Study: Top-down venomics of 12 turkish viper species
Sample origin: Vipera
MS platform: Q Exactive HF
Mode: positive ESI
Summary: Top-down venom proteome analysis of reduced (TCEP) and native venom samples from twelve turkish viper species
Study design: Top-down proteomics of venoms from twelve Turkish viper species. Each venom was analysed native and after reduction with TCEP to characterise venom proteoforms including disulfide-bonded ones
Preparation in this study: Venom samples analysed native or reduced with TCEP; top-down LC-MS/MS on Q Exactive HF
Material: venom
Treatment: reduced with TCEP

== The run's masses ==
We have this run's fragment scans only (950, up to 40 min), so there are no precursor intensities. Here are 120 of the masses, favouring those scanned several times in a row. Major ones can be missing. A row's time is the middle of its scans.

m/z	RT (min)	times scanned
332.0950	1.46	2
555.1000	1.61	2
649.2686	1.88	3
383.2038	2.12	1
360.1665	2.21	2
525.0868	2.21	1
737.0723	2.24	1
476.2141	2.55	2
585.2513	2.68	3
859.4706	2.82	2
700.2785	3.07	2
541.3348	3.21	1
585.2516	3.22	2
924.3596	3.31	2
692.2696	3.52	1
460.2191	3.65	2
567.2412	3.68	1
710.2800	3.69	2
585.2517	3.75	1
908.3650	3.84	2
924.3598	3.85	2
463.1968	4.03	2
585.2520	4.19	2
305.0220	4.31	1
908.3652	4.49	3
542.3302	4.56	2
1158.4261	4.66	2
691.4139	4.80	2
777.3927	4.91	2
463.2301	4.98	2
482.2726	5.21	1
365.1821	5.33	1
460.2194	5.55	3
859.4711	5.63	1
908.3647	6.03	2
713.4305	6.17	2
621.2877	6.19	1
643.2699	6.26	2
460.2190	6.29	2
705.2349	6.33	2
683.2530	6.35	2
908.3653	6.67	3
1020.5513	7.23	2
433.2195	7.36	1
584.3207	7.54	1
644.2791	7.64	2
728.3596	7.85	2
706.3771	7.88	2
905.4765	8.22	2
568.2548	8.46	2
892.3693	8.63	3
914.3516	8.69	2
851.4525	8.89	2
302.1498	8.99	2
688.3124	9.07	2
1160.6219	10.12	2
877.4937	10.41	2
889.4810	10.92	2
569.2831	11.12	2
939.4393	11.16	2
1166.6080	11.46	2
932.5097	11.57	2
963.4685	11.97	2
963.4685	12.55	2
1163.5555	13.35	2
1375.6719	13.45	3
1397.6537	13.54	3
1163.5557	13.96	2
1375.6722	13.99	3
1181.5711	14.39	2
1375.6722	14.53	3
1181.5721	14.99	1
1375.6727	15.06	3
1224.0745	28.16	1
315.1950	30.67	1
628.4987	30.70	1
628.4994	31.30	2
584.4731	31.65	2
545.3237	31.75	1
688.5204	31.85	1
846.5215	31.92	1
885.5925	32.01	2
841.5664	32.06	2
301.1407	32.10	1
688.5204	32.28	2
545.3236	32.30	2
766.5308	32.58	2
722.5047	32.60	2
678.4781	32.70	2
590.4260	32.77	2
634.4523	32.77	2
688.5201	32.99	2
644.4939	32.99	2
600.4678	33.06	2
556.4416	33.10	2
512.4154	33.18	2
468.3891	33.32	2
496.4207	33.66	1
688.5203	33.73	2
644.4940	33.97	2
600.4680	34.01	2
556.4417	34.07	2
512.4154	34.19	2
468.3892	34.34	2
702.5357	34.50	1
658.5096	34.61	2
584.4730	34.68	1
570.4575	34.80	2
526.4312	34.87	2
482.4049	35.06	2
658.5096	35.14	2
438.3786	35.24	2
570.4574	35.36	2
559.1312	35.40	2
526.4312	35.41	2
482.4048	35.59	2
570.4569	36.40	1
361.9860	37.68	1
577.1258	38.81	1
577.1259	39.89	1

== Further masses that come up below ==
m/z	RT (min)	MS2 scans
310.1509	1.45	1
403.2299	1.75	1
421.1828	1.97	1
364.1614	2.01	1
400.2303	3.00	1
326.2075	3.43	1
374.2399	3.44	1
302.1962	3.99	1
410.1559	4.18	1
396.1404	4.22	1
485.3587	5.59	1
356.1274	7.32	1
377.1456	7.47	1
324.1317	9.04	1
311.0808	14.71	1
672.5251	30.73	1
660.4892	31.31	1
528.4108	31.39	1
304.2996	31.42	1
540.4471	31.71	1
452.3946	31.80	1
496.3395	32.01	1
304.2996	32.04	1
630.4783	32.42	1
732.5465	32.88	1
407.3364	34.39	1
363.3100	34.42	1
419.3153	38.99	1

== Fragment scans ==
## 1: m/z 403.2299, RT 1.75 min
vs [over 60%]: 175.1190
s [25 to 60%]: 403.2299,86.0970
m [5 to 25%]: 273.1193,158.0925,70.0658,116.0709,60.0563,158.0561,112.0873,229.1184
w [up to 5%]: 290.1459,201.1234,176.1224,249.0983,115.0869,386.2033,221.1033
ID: Tentatively Asp-Ile-Arg, CCC(C)C(NC(=O)C(N)CC(=O)O)C(=O)NC(CCCN=C(N)N)C(=O)O or a related isomer (C16H30N6O6, [M+H]+). Class: Polypeptides.
Peak assignments:
  70.0658 C4H8N+
  86.0970 C5H12N+
  112.0873 C5H10N3+
  116.0709 C5H10NO2+
  158.0561 C5H8N3O3+
  158.0925 C6H12N3O2+
  175.1190 C6H15N4O2+
  201.1234 C9H17N2O3+
  229.1184 C10H17N2O4+
  273.1193 C10H17N4O5+
  290.1459 C10H20N5O5+
  403.2299 C16H31N6O6+ precursor

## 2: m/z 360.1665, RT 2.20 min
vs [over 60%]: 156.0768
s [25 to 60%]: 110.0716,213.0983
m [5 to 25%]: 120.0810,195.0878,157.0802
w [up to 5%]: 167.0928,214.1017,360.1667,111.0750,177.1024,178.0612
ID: Tentatively NC(Cc1ccccc1)C(=O)NCC(=O)NC(Cc1cnc[nH]1)C(=O)O or a related isomer (C17H21N5O4, [M+H]+). Class: Polypeptides.
Peak assignments:
  110.0716 C5H8N3+
  120.0810 C8H10N+
  156.0768 C6H10N3O2+
  167.0928 C7H11N4O+
  195.0878 C8H11N4O2+
  213.0983 C8H13N4O3+
  360.1667 C17H22N5O4+ precursor

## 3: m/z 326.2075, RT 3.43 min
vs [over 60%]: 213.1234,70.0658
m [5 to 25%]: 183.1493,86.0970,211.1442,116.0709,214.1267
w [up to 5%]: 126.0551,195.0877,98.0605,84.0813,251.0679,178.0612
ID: Tentatively Ile-Pro-Pro, CCC(C)C(N)C(=O)N1CCCC1C(=O)N1CCCC1C(=O)O or a related isomer (C16H27N3O4, [M+H]+). Class: Polypeptides.
Peak assignments:
  70.0658 C4H8N+
  86.0970 C5H12N+
  116.0709 C5H10NO2+
  126.0551 C6H8NO2+
  183.1493 C10H19N2O+
  211.1442 C11H19N2O2+
  213.1234 C10H17N2O3+

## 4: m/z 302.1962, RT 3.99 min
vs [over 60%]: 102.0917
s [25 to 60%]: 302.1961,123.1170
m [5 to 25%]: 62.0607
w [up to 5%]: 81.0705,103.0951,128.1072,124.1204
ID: Tentatively CC1(C)CC(OC(=O)CCC(=O)O)CC(C)(C)N1CCO (C15H27NO5, [M+H]+).
Possible structures for C15H27NO5 [M+H]+ (probability):
  0.66 CC1(C)CC(OC(=O)CCC(=O)O)CC(C)(C)N1CCO
  0.05 CC1(C)CC(O)CC(C)(C)N1CCOC(=O)CCC(=O)O
  0.04 CCON1C(C)(C)CC(OC(=O)CCC(=O)O)CC1(C)C
  0.03 CC(O)N1C(C)(C)CC(OC(=O)CCC(=O)O)CC1(C)C
  0.22 not listed
Peak assignments:
  62.0607 C2H8NO+
  81.0705 C6H9+
  102.0917 C5H12NO+
  123.1170 C9H15+
  302.1961 C15H28NO5+ precursor

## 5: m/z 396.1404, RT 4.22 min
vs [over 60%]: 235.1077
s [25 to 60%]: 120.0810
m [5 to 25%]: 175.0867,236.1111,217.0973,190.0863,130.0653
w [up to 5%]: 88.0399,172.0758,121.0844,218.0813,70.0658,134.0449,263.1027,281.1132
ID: Tentatively Asp-Phe-Asp, NC(CC(=O)O)C(=O)NC(Cc1ccccc1)C(=O)NC(CC(=O)O)C(=O)O or a related isomer (C17H21N3O8, [M+H]+). Class: Polypeptides.
Peak assignments:
  88.0399 C3H6NO2+
  120.0810 C8H10N+
  130.0653 C9H8N+
  172.0758 C11H10NO+
  175.0867 C10H11N2O+
  190.0863 C11H12NO2+
  217.0973 C12H13N2O2+
  235.1077 C12H15N2O3+

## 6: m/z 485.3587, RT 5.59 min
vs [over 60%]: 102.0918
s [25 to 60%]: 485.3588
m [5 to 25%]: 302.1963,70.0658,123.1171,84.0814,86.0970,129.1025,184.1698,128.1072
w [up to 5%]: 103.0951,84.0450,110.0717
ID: [M+H]+ of C26H48N2O6, probably CC1(C)CC(OC(=O)CCC(=O)OC2CC(C)(C)N(CCO)C(C)(C)C2)CC(C)(C)N1CCO. Class: Piperidines.
Possible structures for C26H48N2O6 [M+H]+ (probability):
  0.70 CC1(C)CC(OC(=O)CCC(=O)OC2CC(C)(C)N(CCO)C(C)(C)C2)CC(C)(C)N1CCO
  0.04 CCON1C(C)(C)CC(OC(=O)CCC(=O)OC2CC(C)(C)N(OCC)C(C)(C)C2)CC1(C)C
  0.26 not listed
Peak assignments:
  70.0658 C4H8N+
  84.0814 C5H10N+ tetrahydropyridinium (piperidine type)
  86.0970 C5H12N+
  102.0918 C5H12NO+
  123.1171 C9H15+
  128.1072 C7H14NO+
  129.1025 C6H13N2O+
  184.1698 C11H22NO+ from *C1CC(C)(C)N(CCO)C(C)(C)C1
  302.1963 C15H28NO5+ from *OC(=O)CCC(=O)OC1CC(C)(C)N(CCO)C(C)(C)C1
  485.3588 C26H49N2O6+ precursor

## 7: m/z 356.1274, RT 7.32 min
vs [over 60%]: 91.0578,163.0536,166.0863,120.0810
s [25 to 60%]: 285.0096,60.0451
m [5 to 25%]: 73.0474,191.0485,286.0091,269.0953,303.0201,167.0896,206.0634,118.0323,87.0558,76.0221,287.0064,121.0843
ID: Tentatively Ser-Cys-Phe, NC(CO)C(=O)NC(CS)C(=O)NC(Cc1ccccc1)C(=O)O or a related isomer (C15H21N3O5S, [M+H]+). Class: Polypeptides.
Peak assignments:
  60.0451 C2H6NO+
  76.0221 C2H6NS+
  87.0558 C3H7N2O+
  91.0578 C4H11S+
  118.0323 C4H8NOS+
  120.0810 C8H10N+
  163.0536 C5H11N2O2S+
  166.0863 C9H12NO2+
  191.0485 C6H11N2O3S+
  206.0634 C11H12NOS+
  269.0953 C12H17N2O3S+ (loss of C3H5NO2)

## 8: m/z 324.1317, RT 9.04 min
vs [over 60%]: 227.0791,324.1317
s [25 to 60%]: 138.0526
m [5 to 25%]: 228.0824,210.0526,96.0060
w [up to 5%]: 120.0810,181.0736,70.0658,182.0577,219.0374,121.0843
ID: Tentatively prolyltryptophan, O=C(O)C(Cc1c[nH]c2ccccc12)NC(=O)C1CCCN1 or a related isomer (C16H19N3O3, [M+Na]+). Class: Carboxylic acids and derivatives.
Peak assignments:
  70.0658 C4H8N+
  96.0060 C2H3NNaO2+
  120.0810 C8H10N+
  138.0526 C5H9NNaO2+
  181.0736 C10H10N2Na+
  210.0526 C11H9NNaO2+
  227.0791 C11H12N2NaO2+ (loss of C5H7NO)
  324.1317 C16H19N3NaO3+ precursor

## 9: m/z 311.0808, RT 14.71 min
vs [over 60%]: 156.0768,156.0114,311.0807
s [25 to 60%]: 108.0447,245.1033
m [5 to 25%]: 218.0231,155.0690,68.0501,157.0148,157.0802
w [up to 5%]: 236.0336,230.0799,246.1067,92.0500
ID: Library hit: Sulfadimethoxine; C12H14N4O4S; [M+H]+; COc1cc(NS(=O)(=O)c2ccc(N)cc2)nc(OC)n1. Ambiguous: Sulfadoxine (COc1ncnc(NS(=O)(=O)c2ccc(N)cc2)c1OC) fits too. (Benzenoids / Benzene and substituted derivatives).
Peak assignments:
  92.0500 C6H6N+
  108.0447 C6H6NO+
  156.0114 C6H6NO2S+
  156.0768 C6H10N3O2+
  218.0231 C6H8N3O4S+ (loss of C6H7N)
  245.1033 C12H13N4O2+ (loss of H2O2S)
  311.0807 C12H15N4O4S+ precursor

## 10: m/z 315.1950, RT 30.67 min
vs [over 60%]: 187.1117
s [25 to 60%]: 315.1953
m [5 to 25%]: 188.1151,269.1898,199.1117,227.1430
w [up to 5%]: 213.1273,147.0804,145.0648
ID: 1,4a-dimethyl-9-oxo-7-propan-2-yl-3,4,10,10a-tetrahydro-2H-phenanthrene-1-carboxylic acid, C20H26O3, [M+H]+, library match (level 2). SMILES C1(=O)CC2C(C)(C(=O)O)CCCC2(C)c2ccc(C(C)C)cc21.
Peak assignments:
  145.0648 C10H9O+
  147.0804 C10H11O+
  187.1117 C13H15O+
  199.1117 C14H15O+
  213.1273 C15H17O+
  227.1430 C16H19O+ (loss of C4H8O2)
  269.1898 C19H25O+ (loss of CH2O2)
  315.1953 C20H27O3+ precursor

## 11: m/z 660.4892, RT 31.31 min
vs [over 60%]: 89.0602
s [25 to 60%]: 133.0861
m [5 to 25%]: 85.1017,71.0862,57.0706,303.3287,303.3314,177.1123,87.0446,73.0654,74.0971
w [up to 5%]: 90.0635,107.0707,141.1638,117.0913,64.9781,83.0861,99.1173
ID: Tentatively CCCCCCCCCCOCCOCCOCCOCCOCCOCCOCCOCCOCCOCCOCCO or a related isomer (C32H66O12, [M+NH4]+). Class: Organooxygen compounds.
Peak assignments:
  57.0706 C4H9+
  71.0862 C5H11+
  73.0654 C4H9O+
  85.1017 C6H13+
  87.0446 C4H7O2+
  89.0602 C4H9O2+
  133.0861 C6H13O3+
  177.1123 C8H17O4+

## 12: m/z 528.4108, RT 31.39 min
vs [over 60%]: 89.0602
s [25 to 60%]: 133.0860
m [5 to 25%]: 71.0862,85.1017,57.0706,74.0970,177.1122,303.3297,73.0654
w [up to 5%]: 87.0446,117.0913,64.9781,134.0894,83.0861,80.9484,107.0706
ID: Likely CCCCCCCCCCOCCOCCOCCOCCOCCOCCOCCOCCO or a close isomer (C26H54O9, [M+NH4]+).
Peak assignments:
  57.0706 C4H9+
  71.0862 C5H11+
  73.0654 C4H9O+
  85.1017 C6H13+
  89.0602 C4H9O2+
  133.0860 C6H13O3+
  177.1122 C8H17O4+

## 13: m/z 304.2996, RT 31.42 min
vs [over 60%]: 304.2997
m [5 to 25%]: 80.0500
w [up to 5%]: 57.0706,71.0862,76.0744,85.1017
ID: [M]+ of C21H38N: Cetylpyridinium, CCCCCCCCCCCCCCCC[n+]1ccccc1, or an isomer much like it.
Peak assignments:
  57.0706 C4H9+
  71.0862 C5H11+
  80.0500 C5H6N+
  85.1017 C6H13+
  304.2997 C21H38N+ precursor

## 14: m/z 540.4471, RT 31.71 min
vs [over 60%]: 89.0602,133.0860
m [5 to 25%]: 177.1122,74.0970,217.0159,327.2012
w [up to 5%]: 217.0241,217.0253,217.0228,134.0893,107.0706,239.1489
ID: Tentatively CCCCCCCCCCCCCCOCCOCCOCCOCCOCCOCCOCCO or a related isomer (C28H58O8, [M+NH4]+). Class: Organooxygen compounds.
Peak assignments:
  327.2012 C14H31O8+

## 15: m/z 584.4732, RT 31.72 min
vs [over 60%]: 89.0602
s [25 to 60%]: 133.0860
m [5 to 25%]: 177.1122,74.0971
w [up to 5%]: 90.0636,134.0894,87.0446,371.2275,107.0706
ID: Tentatively CCCCCCCCCCCCCCOCCOCCOCCOCCOCCOCCOCCOCCO or a related isomer (C30H62O9, [M+NH4]+). Class: Organooxygen compounds.
Peak assignments:
  89.0602 C4H9O2+
  133.0860 C6H13O3+
  177.1122 C8H17O4+

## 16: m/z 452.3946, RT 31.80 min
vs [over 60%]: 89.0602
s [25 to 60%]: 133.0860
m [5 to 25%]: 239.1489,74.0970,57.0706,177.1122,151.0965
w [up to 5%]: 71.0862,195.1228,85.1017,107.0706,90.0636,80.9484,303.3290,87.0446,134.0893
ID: Tentatively CCCCCCCCCCCCCCOCCOCCOCCOCCOCCO or a related isomer (C24H50O6, [M+NH4]+). Class: Organooxygen compounds.
Peak assignments:
  57.0706 C4H9+
  71.0862 C5H11+
  151.0965 C6H15O4+
  195.1228 C8H19O5+
  239.1489 C10H23O6+

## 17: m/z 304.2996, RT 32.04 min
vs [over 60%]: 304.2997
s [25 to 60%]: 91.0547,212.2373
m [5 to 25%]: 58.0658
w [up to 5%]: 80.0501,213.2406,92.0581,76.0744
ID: [M]+ of C21H38N: Benzododecinium, CCCCCCCCCCCC[N+](C)(C)Cc1ccccc1, or an isomer much like it. Class: Benzene and substituted derivatives.
Peak assignments:
  58.0658 C3H8N+
  80.0501 C5H6N+
  91.0547 C7H7+
  212.2373 C14H30N+ (loss of C7H8)
  304.2997 C21H38N+ precursor

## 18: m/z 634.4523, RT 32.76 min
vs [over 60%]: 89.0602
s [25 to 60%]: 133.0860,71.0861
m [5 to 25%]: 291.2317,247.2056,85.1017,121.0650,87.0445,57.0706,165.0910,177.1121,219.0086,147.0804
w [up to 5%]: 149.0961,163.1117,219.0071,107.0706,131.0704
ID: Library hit: Nonoxynol-9; C33H60O10; [M+NH4]+; CCCCCCCCCc1ccc(OCCOCCOCCOCCOCCOCCOCCOCCOCCO)cc1. Compound class: Benzenoids > Phenol ethers.
Peak assignments:
  57.0706 C4H9+ from *CCCC
  71.0861 C5H11+ from *CCCCC
  85.1017 C6H13+ from *CCCCCC
  87.0445 C4H7O2+
  89.0602 C4H9O2+ from *CCOCCO
  107.0706 C4H11O3+ from *OCCOCCO
  121.0650 C8H9O+
  131.0704 C6H11O3+
  133.0860 C6H13O3+ from *CCOCCOCCO
  147.0804 C10H11O+
  149.0961 C10H13O+
  163.1117 C11H15O+
  165.0910 C10H13O2+
  177.1121 C8H17O4+ from *CCOCCOCCOCCO
  247.2056 C17H27O+ from *CCOc1ccc(CCCCCCCCC)cc1
  291.2317 C19H31O2+ from *CCOCCOc1ccc(CCCCCCCCC)cc1

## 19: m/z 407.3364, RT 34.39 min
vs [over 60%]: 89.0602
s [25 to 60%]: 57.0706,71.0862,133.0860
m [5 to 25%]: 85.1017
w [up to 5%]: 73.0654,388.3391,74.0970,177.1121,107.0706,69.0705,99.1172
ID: [M+H]+, C22H46O6, CCCCCCCCCCCCOCCOCCOCCOCCOCCO, Laureth-5 [level 2] Chain isomers are possible. (Organic oxygen compounds / Organooxygen compounds).
Peak assignments:
  57.0706 C4H9+
  69.0705 C5H9+
  71.0862 C5H11+
  73.0654 C4H9O+
  85.1017 C6H13+
  99.1172 C7H15+

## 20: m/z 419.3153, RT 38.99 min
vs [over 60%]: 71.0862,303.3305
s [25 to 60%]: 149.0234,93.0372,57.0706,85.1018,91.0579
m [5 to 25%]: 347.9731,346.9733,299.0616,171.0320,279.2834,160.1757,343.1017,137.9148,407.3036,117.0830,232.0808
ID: Tentatively Maxacalcitol, C=C1C(=CC=C2CCCC3(C)C2CCC3C(C)OCCC(C)(C)O)CC(O)CC1O (C26H42O4, [M+H]+). Class: Benzene and substituted derivatives.
Possible structures for C26H42O4 [M+H]+ (probability):
  0.58 Maxacalcitol, C=C1C(=CC=C2CCCC3(C)C2CCC3C(C)OCCC(C)(C)O)CC(O)CC1O
  0.10 Diisononyl phthalate, CC(C)CCCCCCOC(=O)c1ccccc1C(=O)OCCCCCCC(C)C
  0.04 Dinonyl phthalate, CCCCCCCCCOC(=O)c1ccccc1C(=O)OCCCCCCCCC
  0.28 not listed
Peak assignments:
  57.0706 C4H9+
  71.0862 C5H11+
  85.1018 C6H13+
  149.0234 C8H5O3+

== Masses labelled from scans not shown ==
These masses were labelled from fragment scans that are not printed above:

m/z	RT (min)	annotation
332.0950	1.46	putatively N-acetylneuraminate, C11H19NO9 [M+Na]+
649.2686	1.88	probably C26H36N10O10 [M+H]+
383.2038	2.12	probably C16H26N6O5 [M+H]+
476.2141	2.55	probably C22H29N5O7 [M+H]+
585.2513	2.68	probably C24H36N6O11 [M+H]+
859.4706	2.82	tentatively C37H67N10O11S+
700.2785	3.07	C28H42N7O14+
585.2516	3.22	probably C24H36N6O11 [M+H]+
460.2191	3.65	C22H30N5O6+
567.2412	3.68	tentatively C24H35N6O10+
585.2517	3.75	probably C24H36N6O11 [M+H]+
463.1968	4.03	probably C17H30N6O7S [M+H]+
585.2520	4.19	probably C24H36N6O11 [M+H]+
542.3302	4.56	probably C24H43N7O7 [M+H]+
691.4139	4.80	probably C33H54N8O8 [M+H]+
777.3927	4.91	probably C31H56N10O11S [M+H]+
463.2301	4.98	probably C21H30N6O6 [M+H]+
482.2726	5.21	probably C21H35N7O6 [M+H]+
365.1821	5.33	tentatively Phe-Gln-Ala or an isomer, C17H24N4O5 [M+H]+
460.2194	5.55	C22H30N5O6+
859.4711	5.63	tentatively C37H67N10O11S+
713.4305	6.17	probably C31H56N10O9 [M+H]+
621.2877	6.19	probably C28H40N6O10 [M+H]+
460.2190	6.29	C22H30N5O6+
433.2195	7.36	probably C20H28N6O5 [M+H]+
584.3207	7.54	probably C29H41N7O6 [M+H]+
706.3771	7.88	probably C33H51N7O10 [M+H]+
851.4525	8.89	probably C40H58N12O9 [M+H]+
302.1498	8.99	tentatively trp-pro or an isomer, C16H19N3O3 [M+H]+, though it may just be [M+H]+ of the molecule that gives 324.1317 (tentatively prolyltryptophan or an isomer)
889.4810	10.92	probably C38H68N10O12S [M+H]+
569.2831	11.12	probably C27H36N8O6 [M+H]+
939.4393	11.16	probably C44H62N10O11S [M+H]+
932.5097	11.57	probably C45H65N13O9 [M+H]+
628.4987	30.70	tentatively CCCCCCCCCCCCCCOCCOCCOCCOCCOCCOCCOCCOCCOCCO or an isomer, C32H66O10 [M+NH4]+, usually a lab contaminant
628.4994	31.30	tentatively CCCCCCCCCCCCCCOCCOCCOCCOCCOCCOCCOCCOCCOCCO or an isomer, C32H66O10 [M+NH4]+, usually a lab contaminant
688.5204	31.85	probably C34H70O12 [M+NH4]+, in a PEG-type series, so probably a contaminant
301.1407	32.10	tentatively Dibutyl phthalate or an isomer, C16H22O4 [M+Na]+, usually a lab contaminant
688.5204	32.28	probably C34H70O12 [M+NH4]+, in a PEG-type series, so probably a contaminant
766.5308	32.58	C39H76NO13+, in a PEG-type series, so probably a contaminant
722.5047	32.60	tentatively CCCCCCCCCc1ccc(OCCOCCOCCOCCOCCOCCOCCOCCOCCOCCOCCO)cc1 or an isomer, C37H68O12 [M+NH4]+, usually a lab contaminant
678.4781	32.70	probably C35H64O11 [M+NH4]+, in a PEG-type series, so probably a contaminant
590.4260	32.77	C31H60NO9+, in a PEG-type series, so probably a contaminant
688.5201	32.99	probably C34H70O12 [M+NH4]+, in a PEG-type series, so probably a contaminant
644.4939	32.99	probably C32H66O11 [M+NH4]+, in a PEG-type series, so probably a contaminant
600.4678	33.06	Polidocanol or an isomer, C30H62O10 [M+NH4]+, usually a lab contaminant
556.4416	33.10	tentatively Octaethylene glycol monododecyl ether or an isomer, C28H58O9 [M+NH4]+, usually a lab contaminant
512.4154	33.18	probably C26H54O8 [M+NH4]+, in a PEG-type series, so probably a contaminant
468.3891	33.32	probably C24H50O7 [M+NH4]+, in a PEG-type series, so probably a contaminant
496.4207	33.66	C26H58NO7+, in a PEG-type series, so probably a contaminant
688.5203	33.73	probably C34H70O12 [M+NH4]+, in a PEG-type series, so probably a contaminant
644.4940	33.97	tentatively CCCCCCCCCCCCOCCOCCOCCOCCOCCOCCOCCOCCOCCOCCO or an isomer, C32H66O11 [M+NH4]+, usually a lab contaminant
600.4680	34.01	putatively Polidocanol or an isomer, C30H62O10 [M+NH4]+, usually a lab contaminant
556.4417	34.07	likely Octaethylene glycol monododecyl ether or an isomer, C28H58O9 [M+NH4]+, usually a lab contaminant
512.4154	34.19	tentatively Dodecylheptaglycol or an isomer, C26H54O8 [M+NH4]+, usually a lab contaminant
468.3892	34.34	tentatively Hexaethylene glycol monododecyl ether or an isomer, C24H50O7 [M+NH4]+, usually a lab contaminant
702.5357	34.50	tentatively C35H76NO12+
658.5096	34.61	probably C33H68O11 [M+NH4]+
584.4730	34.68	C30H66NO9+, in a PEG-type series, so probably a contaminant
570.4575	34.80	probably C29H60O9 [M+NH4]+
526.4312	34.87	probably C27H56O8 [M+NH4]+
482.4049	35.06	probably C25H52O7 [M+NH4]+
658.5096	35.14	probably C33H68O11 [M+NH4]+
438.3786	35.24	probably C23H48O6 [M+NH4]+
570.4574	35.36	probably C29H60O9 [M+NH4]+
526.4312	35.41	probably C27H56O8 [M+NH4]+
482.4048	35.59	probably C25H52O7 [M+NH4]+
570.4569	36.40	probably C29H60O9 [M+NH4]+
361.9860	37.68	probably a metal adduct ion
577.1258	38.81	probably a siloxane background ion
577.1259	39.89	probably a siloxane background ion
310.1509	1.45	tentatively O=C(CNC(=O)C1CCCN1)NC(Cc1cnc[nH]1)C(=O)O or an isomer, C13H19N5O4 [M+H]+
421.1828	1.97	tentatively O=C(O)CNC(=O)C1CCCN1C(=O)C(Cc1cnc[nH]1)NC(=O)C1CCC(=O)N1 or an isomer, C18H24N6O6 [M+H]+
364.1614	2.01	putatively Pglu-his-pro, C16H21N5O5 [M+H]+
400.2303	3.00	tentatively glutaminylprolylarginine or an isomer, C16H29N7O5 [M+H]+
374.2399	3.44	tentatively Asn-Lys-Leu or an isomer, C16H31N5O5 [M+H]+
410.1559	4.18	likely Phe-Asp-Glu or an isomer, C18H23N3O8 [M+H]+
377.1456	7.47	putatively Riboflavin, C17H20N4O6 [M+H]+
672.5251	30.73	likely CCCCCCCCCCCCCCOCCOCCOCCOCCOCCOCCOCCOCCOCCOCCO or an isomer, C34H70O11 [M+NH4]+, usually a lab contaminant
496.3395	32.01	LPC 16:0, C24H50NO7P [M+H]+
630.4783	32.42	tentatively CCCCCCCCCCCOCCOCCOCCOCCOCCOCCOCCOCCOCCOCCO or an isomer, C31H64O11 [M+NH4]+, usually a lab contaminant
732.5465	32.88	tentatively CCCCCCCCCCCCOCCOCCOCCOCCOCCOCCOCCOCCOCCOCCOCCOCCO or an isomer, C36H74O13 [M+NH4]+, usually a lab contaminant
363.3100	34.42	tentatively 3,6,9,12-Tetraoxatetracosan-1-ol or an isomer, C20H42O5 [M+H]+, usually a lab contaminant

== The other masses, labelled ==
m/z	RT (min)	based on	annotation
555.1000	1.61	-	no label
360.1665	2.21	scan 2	tentatively NC(Cc1ccccc1)C(=O)NCC(=O)NC(Cc1cnc[nH]1)C(=O)O or an isomer, C17H21N5O4 [M+H]+
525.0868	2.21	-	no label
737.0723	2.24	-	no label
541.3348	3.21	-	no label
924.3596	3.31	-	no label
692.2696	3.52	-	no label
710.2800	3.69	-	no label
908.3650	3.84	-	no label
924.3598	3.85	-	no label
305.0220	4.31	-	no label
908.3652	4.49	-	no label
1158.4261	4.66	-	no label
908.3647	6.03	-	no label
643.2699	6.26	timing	probably [M+Na]+ of the molecule that gives 621.2877 (C28H40N6O10)
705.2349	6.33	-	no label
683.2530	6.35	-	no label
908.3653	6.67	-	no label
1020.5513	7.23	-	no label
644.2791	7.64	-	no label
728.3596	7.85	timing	probably [M+Na]+ of the molecule that gives 706.3771 (C33H51N7O10)
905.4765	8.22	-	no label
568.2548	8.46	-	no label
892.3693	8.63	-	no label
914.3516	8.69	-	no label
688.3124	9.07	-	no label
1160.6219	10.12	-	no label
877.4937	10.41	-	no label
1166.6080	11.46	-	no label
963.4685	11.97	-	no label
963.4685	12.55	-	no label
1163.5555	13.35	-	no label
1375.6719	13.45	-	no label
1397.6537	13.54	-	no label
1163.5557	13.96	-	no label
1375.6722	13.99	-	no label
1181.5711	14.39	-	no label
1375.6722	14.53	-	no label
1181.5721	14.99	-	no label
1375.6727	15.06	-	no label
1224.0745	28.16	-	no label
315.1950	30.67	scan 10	putatively 1,4a-dimethyl-9-oxo-7-propan-2-yl-3,4,10,10a-tetrahydro-2H-phenanthrene-1-carboxylic acid, C20H26O3 [M+H]+
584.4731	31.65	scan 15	tentatively CCCCCCCCCCCCCCOCCOCCOCCOCCOCCOCCOCCOCCO or an isomer, C30H62O9 [M+NH4]+, usually a lab contaminant
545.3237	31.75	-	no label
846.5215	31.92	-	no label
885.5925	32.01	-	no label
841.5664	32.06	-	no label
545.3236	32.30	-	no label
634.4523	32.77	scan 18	putatively Nonoxynol-9, C33H60O10 [M+NH4]+, usually a lab contaminant
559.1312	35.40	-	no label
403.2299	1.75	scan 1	tentatively Asp-Ile-Arg or an isomer, C16H30N6O6 [M+H]+
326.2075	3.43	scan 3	tentatively Ile-Pro-Pro or an isomer, C16H27N3O4 [M+H]+
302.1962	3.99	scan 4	tentatively CC1(C)CC(OC(=O)CCC(=O)O)CC(C)(C)N1CCO, C15H27NO5 [M+H]+, usually a lab contaminant
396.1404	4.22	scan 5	tentatively Asp-Phe-Asp or an isomer, C17H21N3O8 [M+H]+
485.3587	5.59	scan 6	likely CC1(C)CC(OC(=O)CCC(=O)OC2CC(C)(C)N(CCO)C(C)(C)C2)CC(C)(C)N1CCO, C26H48N2O6 [M+H]+, usually a lab contaminant
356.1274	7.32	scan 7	tentatively Ser-Cys-Phe or an isomer, C15H21N3O5S [M+H]+
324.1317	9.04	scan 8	tentatively prolyltryptophan or an isomer, C16H19N3O3 [M+Na]+
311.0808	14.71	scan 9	putatively Sulfadimethoxine or an isomer, C12H14N4O4S [M+H]+, often an added standard
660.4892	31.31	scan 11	tentatively CCCCCCCCCCOCCOCCOCCOCCOCCOCCOCCOCCOCCOCCOCCO or an isomer, C32H66O12 [M+NH4]+, usually a lab contaminant
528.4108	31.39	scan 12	likely CCCCCCCCCCOCCOCCOCCOCCOCCOCCOCCOCCO or an isomer, C26H54O9 [M+NH4]+, usually a lab contaminant
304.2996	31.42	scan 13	Cetylpyridinium or an isomer, C21H38N [M]+, usually a lab contaminant
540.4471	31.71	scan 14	tentatively CCCCCCCCCCCCCCOCCOCCOCCOCCOCCOCCOCCO or an isomer, C28H58O8 [M+NH4]+, usually a lab contaminant
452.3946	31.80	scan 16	tentatively CCCCCCCCCCCCCCOCCOCCOCCOCCOCCO or an isomer, C24H50O6 [M+NH4]+, usually a lab contaminant
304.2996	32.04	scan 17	Benzododecinium or an isomer, C21H38N [M]+, usually a lab contaminant
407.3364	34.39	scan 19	putatively Laureth-5 or an isomer, C22H46O6 [M+H]+, usually a lab contaminant
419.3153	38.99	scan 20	tentatively Maxacalcitol, C26H42O4 [M+H]+

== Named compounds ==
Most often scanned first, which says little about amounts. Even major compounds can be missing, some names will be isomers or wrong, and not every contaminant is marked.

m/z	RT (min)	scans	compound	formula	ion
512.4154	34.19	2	tentatively Dodecylheptaglycol or an isomer, usually a lab contaminant	C26H54O8	[M+NH4]+
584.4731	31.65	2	tentatively CCCCCCCCCCCCCCOCCOCCOCCOCCOCCOCCOCCOCCO or an isomer, usually a lab contaminant	C30H62O9	[M+NH4]+
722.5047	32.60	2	tentatively CCCCCCCCCc1ccc(OCCOCCOCCOCCOCCOCCOCCOCCOCCOCCOCCO)cc1 or an isomer, usually a lab contaminant	C37H68O12	[M+NH4]+
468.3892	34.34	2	tentatively Hexaethylene glycol monododecyl ether or an isomer, usually a lab contaminant	C24H50O7	[M+NH4]+
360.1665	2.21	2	tentatively NC(Cc1ccccc1)C(=O)NCC(=O)NC(Cc1cnc[nH]1)C(=O)O or an isomer	C17H21N5O4	[M+H]+
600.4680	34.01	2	putatively Polidocanol or an isomer, usually a lab contaminant	C30H62O10	[M+NH4]+
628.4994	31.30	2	tentatively CCCCCCCCCCCCCCOCCOCCOCCOCCOCCOCCOCCOCCOCCO or an isomer, usually a lab contaminant	C32H66O10	[M+NH4]+
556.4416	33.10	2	tentatively Octaethylene glycol monododecyl ether or an isomer, usually a lab contaminant	C28H58O9	[M+NH4]+
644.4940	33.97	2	tentatively CCCCCCCCCCCCOCCOCCOCCOCCOCCOCCOCCOCCOCCOCCO or an isomer, usually a lab contaminant	C32H66O11	[M+NH4]+
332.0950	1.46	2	putatively N-acetylneuraminate	C11H19NO9	[M+Na]+
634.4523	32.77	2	putatively Nonoxynol-9, usually a lab contaminant	C33H60O10	[M+NH4]+
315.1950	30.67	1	putatively 1,4a-dimethyl-9-oxo-7-propan-2-yl-3,4,10,10a-tetrahydro-2H-phenanthrene-1-carboxylic acid	C20H26O3	[M+H]+
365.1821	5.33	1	tentatively Phe-Gln-Ala or an isomer	C17H24N4O5	[M+H]+
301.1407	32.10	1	tentatively Dibutyl phthalate or an isomer, usually a lab contaminant	C16H22O4	[M+Na]+
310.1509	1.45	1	tentatively O=C(CNC(=O)C1CCCN1)NC(Cc1cnc[nH]1)C(=O)O or an isomer	C13H19N5O4	[M+H]+
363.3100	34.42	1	tentatively 3,6,9,12-Tetraoxatetracosan-1-ol or an isomer, usually a lab contaminant	C20H42O5	[M+H]+
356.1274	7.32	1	tentatively Ser-Cys-Phe or an isomer	C15H21N3O5S	[M+H]+
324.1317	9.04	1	tentatively prolyltryptophan or an isomer	C16H19N3O3	[M+Na]+
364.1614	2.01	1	putatively Pglu-his-pro	C16H21N5O5	[M+H]+
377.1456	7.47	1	putatively Riboflavin	C17H20N4O6	[M+H]+
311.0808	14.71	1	putatively Sulfadimethoxine or an isomer, often an added standard	C12H14N4O4S	[M+H]+
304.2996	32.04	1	Benzododecinium or an isomer, usually a lab contaminant	C21H38N	[M]+
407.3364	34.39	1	putatively Laureth-5 or an isomer, usually a lab contaminant	C22H46O6	[M+H]+
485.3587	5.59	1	likely CC1(C)CC(OC(=O)CCC(=O)OC2CC(C)(C)N(CCO)C(C)(C)C2)CC(C)(C)N1CCO, usually a lab contaminant	C26H48N2O6	[M+H]+
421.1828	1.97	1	tentatively O=C(O)CNC(=O)C1CCCN1C(=O)C(Cc1cnc[nH]1)NC(=O)C1CCC(=O)N1 or an isomer	C18H24N6O6	[M+H]+
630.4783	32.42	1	tentatively CCCCCCCCCCCOCCOCCOCCOCCOCCOCCOCCOCCOCCOCCO or an isomer, usually a lab contaminant	C31H64O11	[M+NH4]+
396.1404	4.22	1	tentatively Asp-Phe-Asp or an isomer	C17H21N3O8	[M+H]+
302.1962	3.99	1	tentatively CC1(C)CC(OC(=O)CCC(=O)O)CC(C)(C)N1CCO, usually a lab contaminant	C15H27NO5	[M+H]+
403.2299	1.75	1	tentatively Asp-Ile-Arg or an isomer	C16H30N6O6	[M+H]+
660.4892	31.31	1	tentatively CCCCCCCCCCOCCOCCOCCOCCOCCOCCOCCOCCOCCOCCOCCO or an isomer, usually a lab contaminant	C32H66O12	[M+NH4]+
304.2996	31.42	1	Cetylpyridinium or an isomer, usually a lab contaminant	C21H38N	[M]+
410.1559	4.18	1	likely Phe-Asp-Glu or an isomer	C18H23N3O8	[M+H]+
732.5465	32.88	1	tentatively CCCCCCCCCCCCOCCOCCOCCOCCOCCOCCOCCOCCOCCOCCOCCOCCO or an isomer, usually a lab contaminant	C36H74O13	[M+NH4]+
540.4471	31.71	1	tentatively CCCCCCCCCCCCCCOCCOCCOCCOCCOCCOCCOCCO or an isomer, usually a lab contaminant	C28H58O8	[M+NH4]+
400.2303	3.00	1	tentatively glutaminylprolylarginine or an isomer	C16H29N7O5	[M+H]+
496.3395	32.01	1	LPC 16:0	C24H50NO7P	[M+H]+
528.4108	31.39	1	likely CCCCCCCCCCOCCOCCOCCOCCOCCOCCOCCOCCO or an isomer, usually a lab contaminant	C26H54O9	[M+NH4]+
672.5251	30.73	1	likely CCCCCCCCCCCCCCOCCOCCOCCOCCOCCOCCOCCOCCOCCOCCO or an isomer, usually a lab contaminant	C34H70O11	[M+NH4]+
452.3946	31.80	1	tentatively CCCCCCCCCCCCCCOCCOCCOCCOCCOCCO or an isomer, usually a lab contaminant	C24H50O6	[M+NH4]+
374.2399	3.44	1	tentatively Asn-Lys-Leu or an isomer	C16H31N5O5	[M+H]+
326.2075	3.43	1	tentatively Ile-Pro-Pro or an isomer	C16H27N3O4	[M+H]+
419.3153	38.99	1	tentatively Maxacalcitol	C26H42O4	[M+H]+